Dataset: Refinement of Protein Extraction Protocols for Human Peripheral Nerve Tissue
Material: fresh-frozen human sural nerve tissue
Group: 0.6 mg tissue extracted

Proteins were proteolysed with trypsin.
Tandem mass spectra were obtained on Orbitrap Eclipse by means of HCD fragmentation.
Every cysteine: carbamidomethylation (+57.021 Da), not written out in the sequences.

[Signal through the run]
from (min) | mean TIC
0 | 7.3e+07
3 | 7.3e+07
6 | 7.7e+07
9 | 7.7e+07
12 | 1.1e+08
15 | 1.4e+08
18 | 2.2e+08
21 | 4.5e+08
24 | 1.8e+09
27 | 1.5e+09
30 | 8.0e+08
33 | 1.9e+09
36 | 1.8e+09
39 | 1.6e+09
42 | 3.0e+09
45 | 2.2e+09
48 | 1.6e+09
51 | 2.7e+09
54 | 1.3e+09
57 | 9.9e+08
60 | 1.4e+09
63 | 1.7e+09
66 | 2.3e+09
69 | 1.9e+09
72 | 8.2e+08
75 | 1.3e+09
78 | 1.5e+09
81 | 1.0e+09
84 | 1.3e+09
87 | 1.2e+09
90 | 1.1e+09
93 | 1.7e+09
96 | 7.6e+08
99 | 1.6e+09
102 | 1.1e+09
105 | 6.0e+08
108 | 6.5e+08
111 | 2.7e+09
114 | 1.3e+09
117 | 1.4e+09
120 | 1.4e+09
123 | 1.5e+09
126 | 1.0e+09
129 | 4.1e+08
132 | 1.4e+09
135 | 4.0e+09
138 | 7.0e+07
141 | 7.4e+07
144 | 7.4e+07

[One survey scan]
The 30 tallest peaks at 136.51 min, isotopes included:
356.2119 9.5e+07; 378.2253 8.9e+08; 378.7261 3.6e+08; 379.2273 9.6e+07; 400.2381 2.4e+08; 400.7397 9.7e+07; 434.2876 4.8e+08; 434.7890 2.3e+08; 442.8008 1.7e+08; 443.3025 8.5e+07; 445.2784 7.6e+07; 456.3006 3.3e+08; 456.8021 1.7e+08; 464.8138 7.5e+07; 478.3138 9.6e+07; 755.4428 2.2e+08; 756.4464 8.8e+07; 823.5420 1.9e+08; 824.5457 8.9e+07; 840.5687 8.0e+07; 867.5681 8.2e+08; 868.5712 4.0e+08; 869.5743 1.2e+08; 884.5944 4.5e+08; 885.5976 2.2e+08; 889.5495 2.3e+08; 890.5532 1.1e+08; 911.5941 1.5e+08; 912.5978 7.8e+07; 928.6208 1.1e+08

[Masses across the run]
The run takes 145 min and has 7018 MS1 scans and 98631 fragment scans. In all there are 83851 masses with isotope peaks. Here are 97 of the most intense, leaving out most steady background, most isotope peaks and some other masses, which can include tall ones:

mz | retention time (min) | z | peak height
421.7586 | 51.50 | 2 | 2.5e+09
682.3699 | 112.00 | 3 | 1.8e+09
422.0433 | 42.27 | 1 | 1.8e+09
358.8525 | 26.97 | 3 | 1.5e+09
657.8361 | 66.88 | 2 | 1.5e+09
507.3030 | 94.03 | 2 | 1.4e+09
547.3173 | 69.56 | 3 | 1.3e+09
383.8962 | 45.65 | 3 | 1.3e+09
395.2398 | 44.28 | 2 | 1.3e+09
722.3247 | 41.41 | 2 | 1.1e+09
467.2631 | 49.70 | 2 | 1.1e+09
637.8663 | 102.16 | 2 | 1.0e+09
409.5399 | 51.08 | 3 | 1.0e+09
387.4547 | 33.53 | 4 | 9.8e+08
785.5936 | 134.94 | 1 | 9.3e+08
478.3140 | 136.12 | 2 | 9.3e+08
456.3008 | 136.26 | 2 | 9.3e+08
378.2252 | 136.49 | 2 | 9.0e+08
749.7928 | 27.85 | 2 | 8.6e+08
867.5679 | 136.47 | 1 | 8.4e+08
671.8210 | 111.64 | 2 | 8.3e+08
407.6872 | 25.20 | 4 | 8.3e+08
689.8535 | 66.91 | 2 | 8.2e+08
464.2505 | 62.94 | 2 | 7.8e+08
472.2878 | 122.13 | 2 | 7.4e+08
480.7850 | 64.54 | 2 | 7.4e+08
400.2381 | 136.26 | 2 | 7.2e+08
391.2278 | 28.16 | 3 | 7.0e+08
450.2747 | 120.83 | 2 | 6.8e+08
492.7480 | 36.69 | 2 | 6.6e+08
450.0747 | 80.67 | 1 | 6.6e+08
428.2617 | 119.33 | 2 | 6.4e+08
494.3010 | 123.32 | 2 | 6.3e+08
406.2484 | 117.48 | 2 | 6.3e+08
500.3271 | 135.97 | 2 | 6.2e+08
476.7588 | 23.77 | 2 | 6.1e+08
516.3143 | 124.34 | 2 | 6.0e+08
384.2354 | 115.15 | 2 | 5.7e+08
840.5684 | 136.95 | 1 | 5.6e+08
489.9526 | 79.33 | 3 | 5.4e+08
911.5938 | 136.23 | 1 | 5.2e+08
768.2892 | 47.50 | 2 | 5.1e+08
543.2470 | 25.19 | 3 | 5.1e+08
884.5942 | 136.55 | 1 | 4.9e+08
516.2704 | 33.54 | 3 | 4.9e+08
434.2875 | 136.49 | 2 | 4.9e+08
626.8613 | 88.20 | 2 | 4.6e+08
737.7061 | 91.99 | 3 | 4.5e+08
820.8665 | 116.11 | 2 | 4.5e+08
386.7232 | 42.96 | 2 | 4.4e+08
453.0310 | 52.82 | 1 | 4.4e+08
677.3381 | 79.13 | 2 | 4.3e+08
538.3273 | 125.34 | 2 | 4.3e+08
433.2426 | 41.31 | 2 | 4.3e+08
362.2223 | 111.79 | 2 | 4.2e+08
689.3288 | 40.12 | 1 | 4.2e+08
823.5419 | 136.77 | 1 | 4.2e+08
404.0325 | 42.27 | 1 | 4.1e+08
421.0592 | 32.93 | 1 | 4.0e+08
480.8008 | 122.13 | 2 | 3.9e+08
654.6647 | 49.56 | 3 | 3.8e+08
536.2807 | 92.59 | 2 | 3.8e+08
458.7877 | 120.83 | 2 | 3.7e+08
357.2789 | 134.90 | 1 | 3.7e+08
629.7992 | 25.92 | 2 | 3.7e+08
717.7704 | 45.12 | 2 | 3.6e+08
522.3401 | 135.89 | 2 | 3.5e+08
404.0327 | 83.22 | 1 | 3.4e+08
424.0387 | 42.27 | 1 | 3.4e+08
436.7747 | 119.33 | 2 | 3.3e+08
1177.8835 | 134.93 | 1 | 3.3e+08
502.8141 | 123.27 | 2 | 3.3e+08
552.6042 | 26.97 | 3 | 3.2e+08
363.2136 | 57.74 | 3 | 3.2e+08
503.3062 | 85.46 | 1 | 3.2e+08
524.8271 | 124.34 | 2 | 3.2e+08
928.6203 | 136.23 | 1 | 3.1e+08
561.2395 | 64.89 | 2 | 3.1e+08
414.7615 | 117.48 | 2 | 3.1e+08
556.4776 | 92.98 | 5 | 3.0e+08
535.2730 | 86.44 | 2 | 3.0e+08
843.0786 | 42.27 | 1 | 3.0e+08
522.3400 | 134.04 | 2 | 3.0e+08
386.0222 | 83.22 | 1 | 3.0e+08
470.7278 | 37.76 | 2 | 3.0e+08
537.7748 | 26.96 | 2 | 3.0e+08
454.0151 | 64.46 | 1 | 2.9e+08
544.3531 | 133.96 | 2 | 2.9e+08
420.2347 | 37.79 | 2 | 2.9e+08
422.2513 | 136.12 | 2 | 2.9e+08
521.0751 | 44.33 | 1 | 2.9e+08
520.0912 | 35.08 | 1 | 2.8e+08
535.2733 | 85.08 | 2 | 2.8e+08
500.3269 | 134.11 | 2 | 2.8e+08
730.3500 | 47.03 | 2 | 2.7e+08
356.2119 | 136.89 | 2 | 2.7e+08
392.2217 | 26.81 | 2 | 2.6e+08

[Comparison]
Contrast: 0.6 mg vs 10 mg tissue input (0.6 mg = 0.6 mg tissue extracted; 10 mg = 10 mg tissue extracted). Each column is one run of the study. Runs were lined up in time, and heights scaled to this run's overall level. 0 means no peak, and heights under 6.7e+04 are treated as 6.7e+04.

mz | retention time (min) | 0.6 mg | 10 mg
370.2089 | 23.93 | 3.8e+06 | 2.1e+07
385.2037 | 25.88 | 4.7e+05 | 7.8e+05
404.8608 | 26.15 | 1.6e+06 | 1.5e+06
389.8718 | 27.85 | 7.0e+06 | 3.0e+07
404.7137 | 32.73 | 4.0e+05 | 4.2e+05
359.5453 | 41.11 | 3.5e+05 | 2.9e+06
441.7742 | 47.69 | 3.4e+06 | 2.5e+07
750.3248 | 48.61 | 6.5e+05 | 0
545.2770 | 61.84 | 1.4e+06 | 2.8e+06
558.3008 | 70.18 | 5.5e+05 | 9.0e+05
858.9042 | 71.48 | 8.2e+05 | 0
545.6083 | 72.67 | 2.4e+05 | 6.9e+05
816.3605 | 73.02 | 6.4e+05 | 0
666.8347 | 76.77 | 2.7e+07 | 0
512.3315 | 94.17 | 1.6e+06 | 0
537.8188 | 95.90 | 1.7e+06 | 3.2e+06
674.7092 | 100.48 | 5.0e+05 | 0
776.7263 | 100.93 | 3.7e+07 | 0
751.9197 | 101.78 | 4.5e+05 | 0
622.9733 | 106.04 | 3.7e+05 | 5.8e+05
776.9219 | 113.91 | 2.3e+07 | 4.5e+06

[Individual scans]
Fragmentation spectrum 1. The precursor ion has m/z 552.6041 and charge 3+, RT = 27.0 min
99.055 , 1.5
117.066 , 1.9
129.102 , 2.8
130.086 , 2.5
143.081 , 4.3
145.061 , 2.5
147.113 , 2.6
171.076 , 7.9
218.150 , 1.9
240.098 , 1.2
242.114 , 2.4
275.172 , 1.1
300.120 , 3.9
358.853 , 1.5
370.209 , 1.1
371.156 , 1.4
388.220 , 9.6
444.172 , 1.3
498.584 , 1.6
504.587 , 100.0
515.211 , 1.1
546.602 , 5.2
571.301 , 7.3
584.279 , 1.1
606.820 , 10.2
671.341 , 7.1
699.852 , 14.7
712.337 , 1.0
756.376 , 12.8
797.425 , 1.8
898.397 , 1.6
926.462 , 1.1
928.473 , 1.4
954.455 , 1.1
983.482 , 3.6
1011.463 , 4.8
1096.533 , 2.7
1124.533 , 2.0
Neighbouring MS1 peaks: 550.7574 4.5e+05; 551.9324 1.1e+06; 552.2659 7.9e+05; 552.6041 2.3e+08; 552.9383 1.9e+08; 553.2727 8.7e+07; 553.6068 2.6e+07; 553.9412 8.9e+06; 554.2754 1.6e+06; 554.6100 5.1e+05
Labelled peaks: y16 3+ at 504.59, y15 2+ at 699.85, y16 2+ at 756.38, y13 2+ at 606.82, y4 at 388.22, y12 2+ at 571.30, y14 2+ at 671.34, precursor-H2O 3+ at 546.60, int P[Oxidation]GE at 300.12, y1-H2O at 129.10, y1 at 147.11, y1-NH3 at 130.09, b2 at 145.06, int P[Oxidation]GA at 242.11, y2 at 218.15, a2 at 117.07, b10 at 898.40, int P[Oxidation]GEA at 371.16, y10 at 928.47, b5 at 444.17, b3-H2O at 240.10, y3 at 275.17, y4-H2O at 370.21, b6 at 515.21, int P[Oxidation]GEAGR at 584.28
Best candidate: GSP[Oxidation]GEAGRP[Oxidation]GEAGLP[Oxidation]GAK (75%)

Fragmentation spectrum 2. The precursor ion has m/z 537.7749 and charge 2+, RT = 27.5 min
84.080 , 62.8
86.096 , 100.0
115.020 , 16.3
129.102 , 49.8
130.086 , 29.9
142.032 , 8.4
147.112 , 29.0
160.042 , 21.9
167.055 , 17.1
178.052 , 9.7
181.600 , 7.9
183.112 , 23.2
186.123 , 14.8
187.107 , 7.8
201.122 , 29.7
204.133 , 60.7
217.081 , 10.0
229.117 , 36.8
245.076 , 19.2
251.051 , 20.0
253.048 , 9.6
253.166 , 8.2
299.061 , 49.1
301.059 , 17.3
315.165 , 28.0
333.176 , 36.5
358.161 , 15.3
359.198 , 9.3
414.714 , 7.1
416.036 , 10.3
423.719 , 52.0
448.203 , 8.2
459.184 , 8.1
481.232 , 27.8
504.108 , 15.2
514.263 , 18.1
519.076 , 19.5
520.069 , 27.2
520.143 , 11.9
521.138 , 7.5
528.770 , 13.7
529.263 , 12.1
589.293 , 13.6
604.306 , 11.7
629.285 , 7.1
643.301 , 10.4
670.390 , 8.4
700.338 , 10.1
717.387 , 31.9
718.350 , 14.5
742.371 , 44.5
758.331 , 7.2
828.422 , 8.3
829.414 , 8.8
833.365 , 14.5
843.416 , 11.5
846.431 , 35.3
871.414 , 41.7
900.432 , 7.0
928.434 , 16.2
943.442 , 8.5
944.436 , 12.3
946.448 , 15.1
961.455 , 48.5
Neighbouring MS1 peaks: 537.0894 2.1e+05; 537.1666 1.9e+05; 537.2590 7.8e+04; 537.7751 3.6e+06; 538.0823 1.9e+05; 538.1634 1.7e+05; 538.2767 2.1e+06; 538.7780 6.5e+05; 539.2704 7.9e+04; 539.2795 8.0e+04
Labelled peaks: imm L/I at 86.10, imm K-NH3 at 84.08, y2 at 204.13, y7 2+ at 423.72, y1-H2O at 129.10, y8 at 961.46, b6 at 742.37, b7 at 871.41, b2 at 229.12, y3 at 333.18, y7 at 846.43, y6 at 717.39, y1-NH3 at 130.09, a2 at 201.12, y1 at 147.11, y3-H2O at 315.17, y8 2+ at 481.23, int DE at 245.08, int DELR at 514.26, b8 at 928.43, b3 at 358.16, y2-H2O at 186.12, precursor-H2O 2+ at 528.77, y8-NH3 at 944.44, precursor-NH3 2+ at 529.26, y5 at 604.31, a7 at 843.42, int DE-CO at 217.08, y6 2+ at 359.20, y8-H2O at 943.44, y7-H2O at 828.42, y4 at 448.20, y2-NH3 at 187.11, y7-H2O 2+ at 414.71
Best candidate: LDELRDEGK (99%)

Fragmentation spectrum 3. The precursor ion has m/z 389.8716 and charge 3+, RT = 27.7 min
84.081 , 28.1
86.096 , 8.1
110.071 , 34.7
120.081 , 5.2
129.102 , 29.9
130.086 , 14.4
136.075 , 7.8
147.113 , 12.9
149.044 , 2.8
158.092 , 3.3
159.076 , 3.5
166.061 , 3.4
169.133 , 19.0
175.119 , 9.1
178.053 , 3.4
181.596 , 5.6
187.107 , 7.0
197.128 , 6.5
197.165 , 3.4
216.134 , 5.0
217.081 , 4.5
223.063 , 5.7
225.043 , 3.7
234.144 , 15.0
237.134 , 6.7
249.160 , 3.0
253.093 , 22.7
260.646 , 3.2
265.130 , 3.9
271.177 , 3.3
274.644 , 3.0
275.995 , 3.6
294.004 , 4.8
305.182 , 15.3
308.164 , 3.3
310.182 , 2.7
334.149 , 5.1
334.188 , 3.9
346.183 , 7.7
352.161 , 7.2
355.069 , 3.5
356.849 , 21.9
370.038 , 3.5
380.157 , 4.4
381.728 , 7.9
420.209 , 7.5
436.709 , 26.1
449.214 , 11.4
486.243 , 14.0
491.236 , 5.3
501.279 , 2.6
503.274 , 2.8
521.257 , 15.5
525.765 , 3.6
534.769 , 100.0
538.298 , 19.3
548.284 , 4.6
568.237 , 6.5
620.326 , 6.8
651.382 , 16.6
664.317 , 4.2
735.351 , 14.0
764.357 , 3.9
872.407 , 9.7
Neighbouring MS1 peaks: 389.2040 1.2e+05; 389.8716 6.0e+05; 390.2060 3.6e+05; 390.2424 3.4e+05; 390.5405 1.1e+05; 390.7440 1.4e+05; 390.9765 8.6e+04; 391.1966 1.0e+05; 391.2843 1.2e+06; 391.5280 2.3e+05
Labelled peaks: y10 2+ at 534.77, imm H at 110.07, y1-H2O at 129.10, imm K-NH3 at 84.08, y8 2+ at 436.71, int HD at 253.09, y10 3+ at 356.85, a2 at 169.13, y5 at 521.26, y3 at 305.18, y2 at 234.14, y1-NH3 at 130.09, y9 2+ at 486.24, y7 at 735.35, y1 at 147.11, int PVHD at 449.21, y8 at 872.41, y4 at 420.21, int VHD at 352.16, y6 at 620.33, int VH at 237.13, b2 at 197.13, y2-H2O at 216.13, b5 at 548.28, int TD at 217.08, int PVH at 334.19, y10-H2O 2+ at 525.77, int AS at 159.08, b5 2+ at 274.64
Best candidate: VPVHDVTDASK (99%)

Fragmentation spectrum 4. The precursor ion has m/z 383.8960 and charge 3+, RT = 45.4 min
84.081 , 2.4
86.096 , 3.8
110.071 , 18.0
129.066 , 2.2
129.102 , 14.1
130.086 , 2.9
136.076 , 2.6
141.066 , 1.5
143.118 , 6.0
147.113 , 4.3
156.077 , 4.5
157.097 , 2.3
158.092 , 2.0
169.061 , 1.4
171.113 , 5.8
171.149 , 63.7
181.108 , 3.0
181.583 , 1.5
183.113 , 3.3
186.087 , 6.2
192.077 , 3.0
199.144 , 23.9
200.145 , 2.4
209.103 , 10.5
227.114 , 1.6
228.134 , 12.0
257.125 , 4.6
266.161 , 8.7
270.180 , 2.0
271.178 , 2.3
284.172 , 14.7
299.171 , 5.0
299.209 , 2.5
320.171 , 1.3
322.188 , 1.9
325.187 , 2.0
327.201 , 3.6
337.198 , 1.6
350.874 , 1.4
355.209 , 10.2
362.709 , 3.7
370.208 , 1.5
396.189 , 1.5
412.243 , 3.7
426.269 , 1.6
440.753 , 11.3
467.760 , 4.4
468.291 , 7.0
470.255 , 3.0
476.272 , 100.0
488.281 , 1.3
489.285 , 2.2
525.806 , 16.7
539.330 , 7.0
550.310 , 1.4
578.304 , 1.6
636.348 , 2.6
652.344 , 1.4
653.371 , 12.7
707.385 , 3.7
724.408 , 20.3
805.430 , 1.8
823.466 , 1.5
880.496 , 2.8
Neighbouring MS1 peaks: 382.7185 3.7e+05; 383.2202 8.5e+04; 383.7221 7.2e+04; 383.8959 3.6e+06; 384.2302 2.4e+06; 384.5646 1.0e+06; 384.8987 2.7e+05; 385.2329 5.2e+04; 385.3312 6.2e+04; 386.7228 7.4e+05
Labelled peaks: y10 2+ at 476.27, a2 at 171.15, b2 at 199.14, y7 at 724.41, imm H at 110.07, y11 2+ at 525.81, y2 at 284.17, y1-H2O at 129.10, y6 at 653.37, int VAG at 228.13, y9 2+ at 440.75, int AH at 209.10, y3 at 355.21, y2-H2O at 266.16, y5 at 539.33, y4 at 468.29, int AN at 186.09, int VA-CO at 143.12, int VA at 171.11, int NAL at 299.17, int ANA at 257.13, y10-NH3 2+ at 467.76, y1 at 147.11, imm L/I at 86.10, y7 2+ at 362.71, y8 2+ at 412.24, y7-NH3 at 707.39, b4 at 327.20, int AH-CO at 181.11, y1-NH3 at 130.09, y9 at 880.50, y6-NH3 at 636.35, a4 at 299.21, imm K-NH3 at 84.08, b2 13C at 200.15, int GV at 157.10, int AG at 129.07, b3 at 270.18, int AN-CO at 158.09, int LAH at 322.19, y3-H2O at 337.20, b5 at 426.27, int ANAL at 370.21, y11 3+ at 350.87
Best candidate: VVAGVANALAHK (99%)

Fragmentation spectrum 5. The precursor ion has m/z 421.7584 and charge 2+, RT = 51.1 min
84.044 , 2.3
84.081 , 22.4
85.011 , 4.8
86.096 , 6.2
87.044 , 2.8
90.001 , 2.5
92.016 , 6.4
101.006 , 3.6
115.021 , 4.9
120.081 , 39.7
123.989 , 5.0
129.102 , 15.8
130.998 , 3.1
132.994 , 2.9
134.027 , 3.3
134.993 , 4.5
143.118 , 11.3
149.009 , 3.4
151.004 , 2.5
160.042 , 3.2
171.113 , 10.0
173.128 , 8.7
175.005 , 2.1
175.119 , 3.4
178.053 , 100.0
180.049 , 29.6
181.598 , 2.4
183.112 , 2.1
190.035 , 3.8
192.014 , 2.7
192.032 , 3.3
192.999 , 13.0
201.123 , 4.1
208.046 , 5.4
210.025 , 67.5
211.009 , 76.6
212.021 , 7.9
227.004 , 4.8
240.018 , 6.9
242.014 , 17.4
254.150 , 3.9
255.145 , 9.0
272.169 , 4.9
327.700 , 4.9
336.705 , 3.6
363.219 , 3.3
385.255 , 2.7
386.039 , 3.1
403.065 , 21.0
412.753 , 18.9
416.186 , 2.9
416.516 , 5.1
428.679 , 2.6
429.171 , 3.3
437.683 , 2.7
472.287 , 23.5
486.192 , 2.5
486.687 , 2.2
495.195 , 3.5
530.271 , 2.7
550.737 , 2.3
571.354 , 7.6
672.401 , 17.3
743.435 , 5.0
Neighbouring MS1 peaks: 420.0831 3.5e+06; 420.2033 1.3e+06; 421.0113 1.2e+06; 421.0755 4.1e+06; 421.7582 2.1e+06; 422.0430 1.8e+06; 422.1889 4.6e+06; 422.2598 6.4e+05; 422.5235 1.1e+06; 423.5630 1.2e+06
Labelled peaks: y4 at 472.29, precursor-H2O 2+ at 412.75, y6 at 672.40, a2 at 143.12, b2 at 171.11, y2-NH3 at 255.15, imm L/I at 86.10, y7 at 743.44, y6-H2O 2+ at 327.70, y2 at 272.17, b3-H2O at 254.15, y6 2+ at 336.71, y1 at 175.12, y7-H2O 2+ at 363.22, y3 at 385.26
Best candidate: VATVSLPR (99%)

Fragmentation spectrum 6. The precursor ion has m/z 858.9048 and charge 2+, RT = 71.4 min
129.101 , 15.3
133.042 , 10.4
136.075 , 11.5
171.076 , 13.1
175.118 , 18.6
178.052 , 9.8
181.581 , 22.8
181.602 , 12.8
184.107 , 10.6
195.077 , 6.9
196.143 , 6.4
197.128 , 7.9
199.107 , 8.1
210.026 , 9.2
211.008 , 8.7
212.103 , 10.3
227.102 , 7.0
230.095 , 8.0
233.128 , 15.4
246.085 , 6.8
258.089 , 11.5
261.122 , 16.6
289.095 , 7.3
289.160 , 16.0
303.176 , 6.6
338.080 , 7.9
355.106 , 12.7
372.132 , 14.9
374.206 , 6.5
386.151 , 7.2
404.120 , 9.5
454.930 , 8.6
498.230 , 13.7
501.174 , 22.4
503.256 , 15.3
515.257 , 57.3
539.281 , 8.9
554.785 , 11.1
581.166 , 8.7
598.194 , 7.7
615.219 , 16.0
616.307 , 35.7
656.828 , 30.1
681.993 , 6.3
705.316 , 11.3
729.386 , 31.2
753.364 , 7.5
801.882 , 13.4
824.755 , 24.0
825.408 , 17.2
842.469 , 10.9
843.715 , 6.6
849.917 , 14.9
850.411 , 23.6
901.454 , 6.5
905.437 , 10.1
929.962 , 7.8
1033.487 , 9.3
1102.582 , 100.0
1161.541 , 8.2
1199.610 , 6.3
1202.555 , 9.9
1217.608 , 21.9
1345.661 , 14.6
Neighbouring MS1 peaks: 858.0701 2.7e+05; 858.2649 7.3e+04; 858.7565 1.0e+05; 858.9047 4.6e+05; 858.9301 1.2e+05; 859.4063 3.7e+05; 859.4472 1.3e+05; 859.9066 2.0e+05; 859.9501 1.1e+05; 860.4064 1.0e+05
Labelled peaks: y9 at 1102.58, y4 at 515.26, y5 at 616.31, y6 at 729.39, int PCQD at 501.17, y10 at 1217.61, y1 at 175.12, int PY at 261.12, b5 at 615.22, y2 at 289.16, int PY-CO at 233.13, b3 at 372.13, y11 at 1345.66, y4-NH3 at 498.23, y13 2+ at 801.88, b3-NH3 at 355.11, imm Y at 136.08, int PC at 258.09, y7 at 842.47, a2 at 184.11, imm C(cam) at 133.04, b2 at 212.10, b10 at 1202.56, int CQD at 404.12, int TP at 199.11, int PC-CO at 230.10, b5-NH3 at 598.19, y12 2+ at 753.36, int CQ at 289.10, int PCQ at 386.15, int PE at 227.10, b2-NH3 at 195.08, int PYI at 374.21, y10-H2O at 1199.61
Best candidate: NPCQDPYILTPENR (99%)

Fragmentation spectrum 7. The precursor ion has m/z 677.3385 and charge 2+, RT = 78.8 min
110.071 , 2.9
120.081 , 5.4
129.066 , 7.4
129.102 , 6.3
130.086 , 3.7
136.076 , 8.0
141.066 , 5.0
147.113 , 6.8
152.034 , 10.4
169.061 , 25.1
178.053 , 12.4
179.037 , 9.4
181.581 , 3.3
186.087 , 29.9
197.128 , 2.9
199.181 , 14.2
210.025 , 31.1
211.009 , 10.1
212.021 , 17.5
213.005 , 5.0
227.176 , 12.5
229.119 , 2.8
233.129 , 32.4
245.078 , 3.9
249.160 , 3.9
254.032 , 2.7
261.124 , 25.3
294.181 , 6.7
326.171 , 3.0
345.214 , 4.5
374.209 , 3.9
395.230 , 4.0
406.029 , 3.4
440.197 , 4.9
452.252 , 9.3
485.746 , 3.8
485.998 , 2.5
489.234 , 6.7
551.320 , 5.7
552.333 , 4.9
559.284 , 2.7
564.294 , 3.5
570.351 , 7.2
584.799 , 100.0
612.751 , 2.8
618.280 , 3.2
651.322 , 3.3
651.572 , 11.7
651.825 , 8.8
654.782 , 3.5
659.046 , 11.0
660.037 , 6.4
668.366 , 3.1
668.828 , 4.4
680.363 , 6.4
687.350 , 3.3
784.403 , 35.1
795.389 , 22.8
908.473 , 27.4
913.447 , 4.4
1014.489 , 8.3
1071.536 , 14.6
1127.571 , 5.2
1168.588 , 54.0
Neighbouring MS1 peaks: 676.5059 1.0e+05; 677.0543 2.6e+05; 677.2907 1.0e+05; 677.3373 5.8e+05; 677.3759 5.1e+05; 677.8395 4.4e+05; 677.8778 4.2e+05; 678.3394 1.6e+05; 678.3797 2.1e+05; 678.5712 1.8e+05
Labelled peaks: y10 2+ at 584.80, y10 at 1168.59, int PY-CO at 233.13, b2 at 186.09, y8 at 908.47, int PY at 261.12, b2-NH3 at 169.06, y7 at 795.39, y9 at 1071.54, y4 at 452.25, imm Y at 136.08, y1 at 147.11, y2 at 294.18, int PYID at 489.23, y6 at 680.36, y1-H2O at 129.10, y5 at 551.32, imm F at 120.08, precursor-NH3 2+ at 668.83, y3 at 395.23, int DE at 245.08, int PYI at 374.21, y1-NH3 at 130.09, int PYIDE at 618.28, int ID at 229.12, b5 at 559.28
Best candidate: GQPYIDEVGTFK (99%)

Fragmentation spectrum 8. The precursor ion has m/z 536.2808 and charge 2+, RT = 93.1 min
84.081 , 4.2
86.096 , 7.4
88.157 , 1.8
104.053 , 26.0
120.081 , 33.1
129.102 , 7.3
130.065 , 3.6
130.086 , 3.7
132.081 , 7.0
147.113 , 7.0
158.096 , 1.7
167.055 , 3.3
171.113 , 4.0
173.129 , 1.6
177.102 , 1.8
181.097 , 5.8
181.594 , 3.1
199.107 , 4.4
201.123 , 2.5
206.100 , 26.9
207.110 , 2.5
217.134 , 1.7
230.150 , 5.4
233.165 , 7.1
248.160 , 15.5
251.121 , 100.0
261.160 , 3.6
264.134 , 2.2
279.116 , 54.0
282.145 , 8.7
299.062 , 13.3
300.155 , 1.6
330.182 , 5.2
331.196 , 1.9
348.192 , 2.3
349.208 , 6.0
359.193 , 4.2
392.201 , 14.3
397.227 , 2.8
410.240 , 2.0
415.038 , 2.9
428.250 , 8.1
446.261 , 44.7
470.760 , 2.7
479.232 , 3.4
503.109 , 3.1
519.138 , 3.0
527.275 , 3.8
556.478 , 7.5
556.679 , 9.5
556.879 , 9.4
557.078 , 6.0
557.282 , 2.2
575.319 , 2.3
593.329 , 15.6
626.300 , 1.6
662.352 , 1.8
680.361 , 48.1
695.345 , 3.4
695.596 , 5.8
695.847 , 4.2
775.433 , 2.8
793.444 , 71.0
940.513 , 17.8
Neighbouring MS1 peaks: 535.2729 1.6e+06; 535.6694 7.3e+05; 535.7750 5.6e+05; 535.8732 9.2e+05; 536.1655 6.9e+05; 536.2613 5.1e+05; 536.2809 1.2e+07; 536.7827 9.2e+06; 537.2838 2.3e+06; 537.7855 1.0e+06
Labelled peaks: a2 at 251.12, y7 at 793.44, b2 at 279.12, y6 at 680.36, y4 at 446.26, imm F at 120.08, imm M at 104.05, y8 at 940.51, y5 at 593.33, y2 at 248.16, b3 at 392.20, int PTT-H2O at 282.15, y4-H2O at 428.25, imm L/I at 86.10, y1-H2O at 129.10, int FL-CO at 233.17, y1 at 147.11, y3 at 349.21, int PT-H2O at 181.10, y2-H2O at 230.15, int FLS-H2O at 330.18, int PT at 199.11, imm K-NH3 at 84.08, int PT-CO at 171.11, precursor-H2O 2+ at 527.28, y1-NH3 at 130.09, int FL at 261.16, b4 at 479.23, y7-H2O at 775.43, y7 2+ at 397.23, y8 2+ at 470.76, int LS at 201.12, int FLS at 348.19, y5-H2O at 575.32, y3-H2O at 331.20, y6-H2O at 662.35, b5 at 626.30, int PTT at 300.16, int LS-CO at 173.13
Best candidate: MFLSFPTTK (99%)

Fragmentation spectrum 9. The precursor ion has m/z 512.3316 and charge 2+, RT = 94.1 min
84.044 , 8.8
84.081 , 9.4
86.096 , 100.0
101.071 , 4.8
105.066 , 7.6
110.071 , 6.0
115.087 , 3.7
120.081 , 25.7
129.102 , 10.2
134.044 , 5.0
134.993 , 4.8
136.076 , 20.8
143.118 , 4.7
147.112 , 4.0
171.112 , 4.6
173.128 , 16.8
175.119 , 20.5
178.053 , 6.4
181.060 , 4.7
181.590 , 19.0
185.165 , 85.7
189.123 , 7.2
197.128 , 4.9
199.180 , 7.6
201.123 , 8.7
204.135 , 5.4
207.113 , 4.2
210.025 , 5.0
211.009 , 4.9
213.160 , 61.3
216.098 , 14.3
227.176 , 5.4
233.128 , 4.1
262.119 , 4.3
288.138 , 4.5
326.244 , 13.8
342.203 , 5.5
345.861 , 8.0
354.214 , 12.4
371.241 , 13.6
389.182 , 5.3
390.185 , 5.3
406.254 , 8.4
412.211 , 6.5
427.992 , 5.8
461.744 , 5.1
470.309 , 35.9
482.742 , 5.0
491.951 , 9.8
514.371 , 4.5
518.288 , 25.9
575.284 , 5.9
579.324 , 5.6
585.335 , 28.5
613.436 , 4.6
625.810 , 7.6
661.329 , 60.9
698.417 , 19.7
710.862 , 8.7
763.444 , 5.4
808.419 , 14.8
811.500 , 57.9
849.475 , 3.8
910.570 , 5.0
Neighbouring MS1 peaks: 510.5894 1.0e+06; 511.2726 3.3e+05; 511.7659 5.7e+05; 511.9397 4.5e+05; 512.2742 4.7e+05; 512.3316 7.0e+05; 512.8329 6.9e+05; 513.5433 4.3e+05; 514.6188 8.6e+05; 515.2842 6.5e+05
Labelled peaks: imm L/I at 86.10, a2 at 185.17, b2 at 213.16, y7 at 811.50, y4 at 470.31, y5 at 585.34, y1 at 175.12, y6 at 698.42, b3 at 326.24, y3 at 371.24, y3-NH3 at 354.21, y7 2+ at 406.25, int LL-CO at 199.18, int LLD at 342.20, int LL at 227.18, y8 at 910.57, int VP at 197.13
Best candidate: IVLLDVPVR (99%)

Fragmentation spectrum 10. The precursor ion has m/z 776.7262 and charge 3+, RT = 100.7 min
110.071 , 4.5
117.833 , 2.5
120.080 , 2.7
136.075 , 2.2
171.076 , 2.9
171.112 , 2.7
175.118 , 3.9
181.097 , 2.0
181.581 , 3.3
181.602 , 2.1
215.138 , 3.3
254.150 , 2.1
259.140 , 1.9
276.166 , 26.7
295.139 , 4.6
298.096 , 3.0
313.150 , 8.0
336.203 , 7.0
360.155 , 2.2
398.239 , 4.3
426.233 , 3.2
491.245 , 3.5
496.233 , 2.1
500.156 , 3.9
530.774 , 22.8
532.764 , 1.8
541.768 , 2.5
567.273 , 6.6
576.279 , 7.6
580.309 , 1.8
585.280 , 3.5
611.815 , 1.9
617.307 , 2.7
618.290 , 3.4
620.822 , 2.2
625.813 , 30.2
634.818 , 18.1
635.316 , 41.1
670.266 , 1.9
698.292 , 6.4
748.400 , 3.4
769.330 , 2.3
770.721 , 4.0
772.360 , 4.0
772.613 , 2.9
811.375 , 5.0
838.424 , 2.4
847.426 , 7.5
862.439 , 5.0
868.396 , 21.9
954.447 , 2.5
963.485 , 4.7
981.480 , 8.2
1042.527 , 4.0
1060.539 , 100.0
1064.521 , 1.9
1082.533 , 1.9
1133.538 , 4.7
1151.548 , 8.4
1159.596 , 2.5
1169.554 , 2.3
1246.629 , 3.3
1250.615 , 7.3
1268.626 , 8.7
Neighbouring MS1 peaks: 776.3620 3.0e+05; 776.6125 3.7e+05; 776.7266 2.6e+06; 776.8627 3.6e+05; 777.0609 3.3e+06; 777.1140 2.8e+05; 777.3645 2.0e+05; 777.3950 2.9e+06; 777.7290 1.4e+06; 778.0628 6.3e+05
Labelled peaks: y9 at 1060.54, y5 at 635.32, b12-H2O 2+ at 625.81, y2 at 276.17, y9 2+ at 530.77, b8 at 868.40, b12 2+ at 634.82, b12 at 1268.63, b11-H2O at 1151.55, b9 at 981.48, int PTN at 313.15, b11-H2O 2+ at 576.28, b16 2+ at 847.43, b12-H2O at 1250.62, b3 at 336.20, b6 at 698.29, b7 at 811.38, y7 at 862.44, y8 at 963.49, int PTN-H2O at 295.14, imm H at 110.07, y9-H2O at 1042.53, precursor-H2O 3+ at 770.72, y1 at 175.12, int HCSD at 500.16, b11 2+ at 585.28, b9 2+ at 491.25, y5-NH3 at 618.29, y6 at 748.40, int LT at 215.14, y11 at 1246.63, int PTNI at 426.23, int HC at 298.10, imm F at 120.08, y5-H2O at 617.31, int LG at 171.11, b10 2+ at 541.77, y10 at 1159.60, b16-H2O 2+ at 838.42, b11 at 1169.55, int PFD at 360.16, b4 at 496.23, b10-H2O at 1064.52, y2-NH3 at 259.14, b10 at 1082.53, b10-H2O 2+ at 532.76, y10 2+ at 580.31
Best candidate: VVHCSDLGLTSVPTNIPFDTR (99%)

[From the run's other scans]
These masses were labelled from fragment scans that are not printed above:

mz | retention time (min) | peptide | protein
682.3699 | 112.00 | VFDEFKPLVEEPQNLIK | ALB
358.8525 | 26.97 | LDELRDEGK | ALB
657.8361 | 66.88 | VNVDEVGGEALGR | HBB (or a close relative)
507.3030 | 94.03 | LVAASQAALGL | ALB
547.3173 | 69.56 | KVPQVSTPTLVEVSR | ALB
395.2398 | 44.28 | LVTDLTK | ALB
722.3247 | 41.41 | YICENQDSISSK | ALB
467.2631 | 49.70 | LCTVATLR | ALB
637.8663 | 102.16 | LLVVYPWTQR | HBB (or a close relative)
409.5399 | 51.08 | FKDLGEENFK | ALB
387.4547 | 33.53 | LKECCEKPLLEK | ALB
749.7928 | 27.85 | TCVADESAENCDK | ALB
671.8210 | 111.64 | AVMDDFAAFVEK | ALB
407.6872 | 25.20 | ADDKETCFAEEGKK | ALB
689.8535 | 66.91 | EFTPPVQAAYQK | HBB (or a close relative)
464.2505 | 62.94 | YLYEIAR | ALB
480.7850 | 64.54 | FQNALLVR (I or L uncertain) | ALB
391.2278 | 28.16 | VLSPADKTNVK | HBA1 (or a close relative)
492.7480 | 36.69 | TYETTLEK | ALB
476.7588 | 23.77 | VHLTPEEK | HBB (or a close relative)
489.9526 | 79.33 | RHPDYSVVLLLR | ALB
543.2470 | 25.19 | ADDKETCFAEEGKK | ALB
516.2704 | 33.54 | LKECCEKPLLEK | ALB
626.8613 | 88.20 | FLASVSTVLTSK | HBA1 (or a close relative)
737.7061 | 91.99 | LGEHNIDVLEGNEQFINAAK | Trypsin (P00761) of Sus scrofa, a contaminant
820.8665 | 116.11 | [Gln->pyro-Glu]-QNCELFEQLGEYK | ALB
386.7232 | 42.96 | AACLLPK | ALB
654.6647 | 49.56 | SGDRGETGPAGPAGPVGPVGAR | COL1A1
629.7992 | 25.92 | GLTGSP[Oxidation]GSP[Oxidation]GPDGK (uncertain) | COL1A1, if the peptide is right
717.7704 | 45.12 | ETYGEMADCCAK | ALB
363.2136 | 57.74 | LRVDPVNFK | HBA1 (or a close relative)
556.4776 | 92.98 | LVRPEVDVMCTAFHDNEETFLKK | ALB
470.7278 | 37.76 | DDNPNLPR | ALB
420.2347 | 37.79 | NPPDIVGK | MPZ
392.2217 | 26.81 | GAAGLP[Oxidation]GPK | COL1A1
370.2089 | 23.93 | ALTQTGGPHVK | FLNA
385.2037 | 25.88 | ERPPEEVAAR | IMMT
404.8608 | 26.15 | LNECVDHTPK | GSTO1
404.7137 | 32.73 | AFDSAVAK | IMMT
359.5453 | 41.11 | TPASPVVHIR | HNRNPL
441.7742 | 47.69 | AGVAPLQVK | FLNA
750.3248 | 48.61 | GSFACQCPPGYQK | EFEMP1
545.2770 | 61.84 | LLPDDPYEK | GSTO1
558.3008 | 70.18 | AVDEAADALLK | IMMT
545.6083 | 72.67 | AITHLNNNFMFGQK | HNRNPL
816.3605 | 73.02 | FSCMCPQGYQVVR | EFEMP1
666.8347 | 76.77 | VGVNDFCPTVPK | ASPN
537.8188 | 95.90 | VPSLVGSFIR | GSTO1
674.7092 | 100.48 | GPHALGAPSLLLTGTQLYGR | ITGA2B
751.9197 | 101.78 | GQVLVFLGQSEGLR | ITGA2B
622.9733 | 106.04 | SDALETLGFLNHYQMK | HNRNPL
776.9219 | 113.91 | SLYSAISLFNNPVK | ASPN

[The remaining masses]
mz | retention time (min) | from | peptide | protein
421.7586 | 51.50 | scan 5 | VATVSLPR | Trypsin (P00761) of Sus scrofa, a contaminant
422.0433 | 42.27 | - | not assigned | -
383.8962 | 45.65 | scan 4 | VVAGVANALAHK | HBB (or a close relative)
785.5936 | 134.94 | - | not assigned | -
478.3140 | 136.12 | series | probably a PEG-type polymer or detergent, one of a series 44.026 Da apart in neutral mass | -
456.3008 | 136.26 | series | probably a PEG-type polymer or detergent, one of a series 44.026 Da apart in neutral mass | -
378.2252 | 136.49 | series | probably a PEG-type polymer or detergent, one of a series 44.026 Da apart in neutral mass | -
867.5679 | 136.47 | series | probably a PEG-type polymer or detergent, one of a series 44.026 Da apart in neutral mass | -
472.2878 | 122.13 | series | probably a PEG-type polymer or detergent, one of a series 44.026 Da apart in neutral mass | -
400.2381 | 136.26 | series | probably a PEG-type polymer or detergent, one of a series 44.026 Da apart in neutral mass | -
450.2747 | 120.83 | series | probably a PEG-type polymer or detergent, one of a series 44.026 Da apart in neutral mass | -
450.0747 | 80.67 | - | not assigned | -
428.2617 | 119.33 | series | probably a PEG-type polymer or detergent, one of a series 44.026 Da apart in neutral mass | -
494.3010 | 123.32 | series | probably a PEG-type polymer or detergent, one of a series 44.026 Da apart in neutral mass | -
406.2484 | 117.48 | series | probably a PEG-type polymer or detergent, one of a series 44.026 Da apart in neutral mass | -
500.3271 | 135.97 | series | probably a PEG-type polymer or detergent, one of a series 44.026 Da apart in neutral mass | -
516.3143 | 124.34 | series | probably a PEG-type polymer or detergent, one of a series 44.026 Da apart in neutral mass | -
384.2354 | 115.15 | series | probably a PEG-type polymer or detergent, one of a series 44.026 Da apart in neutral mass | -
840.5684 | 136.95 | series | probably a PEG-type polymer or detergent, one of a series 44.026 Da apart in neutral mass | -
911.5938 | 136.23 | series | probably a PEG-type polymer or detergent, one of a series 44.026 Da apart in neutral mass | -
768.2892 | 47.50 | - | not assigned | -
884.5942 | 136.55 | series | probably a PEG-type polymer or detergent, one of a series 44.026 Da apart in neutral mass | -
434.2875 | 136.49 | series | probably a PEG-type polymer or detergent, one of a series 44.026 Da apart in neutral mass | -
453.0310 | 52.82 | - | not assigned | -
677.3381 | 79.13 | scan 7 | GQPYIDEVGTFK | MPZ
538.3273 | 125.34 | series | probably a PEG-type polymer or detergent, one of a series 44.026 Da apart in neutral mass | -
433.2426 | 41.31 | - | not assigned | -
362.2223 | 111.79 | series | probably a PEG-type polymer or detergent, one of a series 44.026 Da apart in neutral mass | -
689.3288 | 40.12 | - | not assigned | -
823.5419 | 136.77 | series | probably a PEG-type polymer or detergent, one of a series 44.026 Da apart in neutral mass | -
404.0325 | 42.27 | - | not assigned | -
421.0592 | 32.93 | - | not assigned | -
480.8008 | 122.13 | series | probably a PEG-type polymer or detergent, one of a series 44.026 Da apart in neutral mass | -
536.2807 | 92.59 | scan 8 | MFLSFPTTK | HBA1 (or a close relative)
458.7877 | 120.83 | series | probably a PEG-type polymer or detergent, one of a series 44.026 Da apart in neutral mass | -
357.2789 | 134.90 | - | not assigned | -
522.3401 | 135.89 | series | probably a PEG-type polymer or detergent, one of a series 44.026 Da apart in neutral mass | -
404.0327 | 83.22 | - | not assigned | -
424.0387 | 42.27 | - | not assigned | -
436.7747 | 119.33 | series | probably a PEG-type polymer or detergent, one of a series 44.026 Da apart in neutral mass | -
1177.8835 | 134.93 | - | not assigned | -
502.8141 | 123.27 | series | probably a PEG-type polymer or detergent, one of a series 44.026 Da apart in neutral mass | -
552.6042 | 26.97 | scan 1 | GSP[Oxidation]GEAGRP[Oxidation]GEAGLP[Oxidation]GAK (uncertain) | COL1A1, if the peptide is right
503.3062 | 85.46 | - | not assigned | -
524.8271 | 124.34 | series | probably a PEG-type polymer or detergent, one of a series 44.026 Da apart in neutral mass | -
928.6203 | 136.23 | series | probably a PEG-type polymer or detergent, one of a series 44.026 Da apart in neutral mass | -
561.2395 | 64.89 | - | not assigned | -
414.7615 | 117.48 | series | probably a PEG-type polymer or detergent, one of a series 44.026 Da apart in neutral mass | -
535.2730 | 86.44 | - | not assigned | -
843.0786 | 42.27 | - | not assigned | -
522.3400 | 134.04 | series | probably a PEG-type polymer or detergent, one of a series 44.026 Da apart in neutral mass | -
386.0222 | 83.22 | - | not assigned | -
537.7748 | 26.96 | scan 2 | LDELRDEGK | ALB
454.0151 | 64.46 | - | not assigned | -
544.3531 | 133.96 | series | probably a PEG-type polymer or detergent, one of a series 44.026 Da apart in neutral mass | -
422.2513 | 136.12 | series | probably a PEG-type polymer or detergent, one of a series 44.026 Da apart in neutral mass | -
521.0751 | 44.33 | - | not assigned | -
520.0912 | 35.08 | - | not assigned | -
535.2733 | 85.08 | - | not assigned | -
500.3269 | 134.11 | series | probably a PEG-type polymer or detergent, one of a series 44.026 Da apart in neutral mass | -
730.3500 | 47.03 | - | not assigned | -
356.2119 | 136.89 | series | probably a PEG-type polymer or detergent, one of a series 44.026 Da apart in neutral mass | -
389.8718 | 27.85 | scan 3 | VPVHDVTDASK | FLNA
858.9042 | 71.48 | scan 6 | NPCQDPYILTPENR | EFEMP1
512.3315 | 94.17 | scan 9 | IVLLDVPVR | ITGA2B
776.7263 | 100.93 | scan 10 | VVHCSDLGLTSVPTNIPFDTR | ASPN

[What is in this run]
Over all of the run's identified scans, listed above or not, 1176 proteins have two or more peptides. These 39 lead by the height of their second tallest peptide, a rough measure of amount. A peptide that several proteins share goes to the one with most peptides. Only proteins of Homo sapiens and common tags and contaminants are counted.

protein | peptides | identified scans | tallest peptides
Albumin (ALB, P02768) | 218 | 1190 | 2.1e+09 1.8e+09 1.5e+09
Hemoglobin subunit beta (HBB, P68871) | 63 | 373 | 1.5e+09 1.4e+09 1.3e+09
Hemoglobin subunit alpha (HBA1, P69905) | 78 | 386 | 7.0e+08 6.2e+08 5.0e+08
Trypsin (P00761, Sus scrofa), a common contaminant | 27 | 149 | 2.5e+09 4.5e+08 2.5e+08
Collagen alpha-1(I) chain (COL1A1, P02452) | 80 | 268 | 3.8e+08 3.7e+08 3.2e+08
Myelin protein P0 (MPZ, P25189) | 29 | 104 | 4.3e+08 2.9e+08 2.2e+08
Decorin (DCN, P07585) | 54 | 178 | 2.5e+08 2.3e+08 1.2e+08
Collagen alpha-2(I) chain (COL1A2, P08123) | 64 | 166 | 2.2e+08 2.2e+08 1.9e+08
Immunoglobulin gamma-1 heavy chain (P0DOX5) | 43 | 146 | 2.2e+08 1.4e+08 1.4e+08
Lumican (LUM, P51884) | 26 | 119 | 1.6e+08 1.4e+08 1.3e+08
Immunoglobulin heavy constant gamma 4 (IGHG4, P01861) | 17 | 49 | 1.4e+08 1.3e+08 5.2e+07
Collagen alpha-1(III) chain (COL3A1, P02461) | 56 | 181 | 1.7e+08 1.2e+08 1.1e+08
Actin, cytoplasmic 2 (ACTG1, P63261) | 47 | 170 | 1.6e+08 1.2e+08 1.1e+08
Immunoglobulin lambda constant 2 (IGLC2, P0DOY2) (or a close relative) | 10 | 42 | 1.2e+08 1.0e+08 2.6e+07
Myelin P2 protein (PMP2, P02689) | 19 | 47 | 1.2e+08 9.7e+07 8.1e+07
Apolipoprotein A-I (APOA1, P02647) | 31 | 72 | 8.7e+07 8.4e+07 6.0e+07
Immunoglobulin kappa light chain (P0DOX7) | 24 | 87 | 1.8e+08 8.1e+07 5.3e+07
Vimentin (VIM, P08670) | 75 | 206 | 7.5e+07 7.3e+07 6.8e+07
Mimecan (OGN, P20774) | 29 | 72 | 6.7e+07 6.2e+07 5.9e+07
Carbonic anhydrase 1 (CA1, P00915) | 15 | 60 | 6.4e+07 4.7e+07 3.4e+07
Immunoglobulin heavy constant alpha 1 (IGHA1, P01876) | 9 | 24 | 5.6e+07 4.4e+07 2.7e+07
Alpha-1-antitrypsin (SERPINA1, P01009) | 39 | 86 | 5.5e+07 4.2e+07 3.4e+07
Apolipoprotein D (APOD, P05090) | 9 | 34 | 6.5e+07 4.2e+07 2.2e+07
Serotransferrin (TF, P02787) | 61 | 142 | 4.7e+07 4.0e+07 3.4e+07
Annexin A2 (ANXA2, P07355) | 33 | 67 | 4.1e+07 3.8e+07 2.3e+07
Asporin (ASPN, Q9BXN1) | 35 | 85 | 3.8e+07 3.7e+07 3.1e+07
Prolargin (PRELP, P51888) | 27 | 84 | 5.7e+07 3.6e+07 3.0e+07
Immunoglobulin heavy constant gamma 2 (IGHG2, P01859) | 9 | 57 | 3.9e+07 3.5e+07 1.1e+07
Hemoglobin subunit delta (HBD, P02042) | 8 | 28 | 5.3e+07 3.2e+07 1.6e+07
Histone H4 (H4C1, P62805) | 14 | 34 | 3.2e+07 3.1e+07 2.5e+07
Collagen alpha-1(VI) chain (COL6A1, P12109) | 53 | 95 | 3.1e+07 3.0e+07 2.5e+07
Peroxiredoxin-2 (PRDX2, P32119) | 15 | 26 | 4.3e+07 3.0e+07 2.9e+07
Tubulin beta chain (TUBB, P07437) | 30 | 104 | 3.3e+07 2.9e+07 2.4e+07
Collagen alpha-2(VI) chain (COL6A2, P12110) | 38 | 69 | 4.6e+07 2.8e+07 2.2e+07
Collagen alpha-3(VI) chain (COL6A3, P12111) | 179 | 330 | 2.9e+07 2.7e+07 2.7e+07
Fibrinogen alpha chain (FGA, P02671) | 41 | 93 | 3.2e+07 2.7e+07 2.7e+07
Fibrinogen gamma chain (FGG, P02679) | 32 | 67 | 3.3e+07 2.7e+07 2.4e+07
Tubulin alpha-1A chain (TUBA1A, Q71U36) (or a close relative) | 33 | 72 | 2.8e+07 2.6e+07 2.5e+07
Myelin basic protein (MBP, P02686) | 17 | 42 | 3.5e+07 2.5e+07 1.9e+07

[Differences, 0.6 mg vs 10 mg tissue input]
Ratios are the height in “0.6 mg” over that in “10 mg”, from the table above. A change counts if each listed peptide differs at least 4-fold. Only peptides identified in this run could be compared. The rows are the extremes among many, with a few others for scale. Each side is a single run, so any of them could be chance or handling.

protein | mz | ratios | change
Asporin (ASPN, Q9BXN1) | 776.7263, 666.8347, 776.9219 | over 550, over 400, 5.1 | up in 0.6 mg
EGF-containing fibulin-like extracellular matrix protein 1 (EFEMP1, Q12805) | 858.9042, 750.3248, 816.3605 | over 12, over 9.7, over 9.6 | up in 0.6 mg, not detected in 10 mg
Integrin alpha-IIb (ITGA2B, P08514) | 512.3315, 674.7092, 751.9197 | over 24, over 7.5, over 6.7 | up in 0.6 mg, not detected in 10 mg
MICOS complex subunit MIC60 (IMMT, Q16891) | 558.3008, 385.2037, 404.7137 | 0.61, 0.6, 0.95 | no clear difference
Glutathione S-transferase omega-1 (GSTO1, P78417) | 537.8188, 404.8608, 545.2770 | 0.53, 1.1, 0.5 | no clear difference
Heterogeneous nuclear ribonucleoprotein L (HNRNPL, P14866) | 622.9733, 359.5453, 545.6083 | 0.64, 0.12, 0.35 | no clear difference
Filamin-A (FLNA, P21333) | 389.8718, 370.2089, 441.7742 | 0.23, 0.18, 0.14 | down in 0.6 mg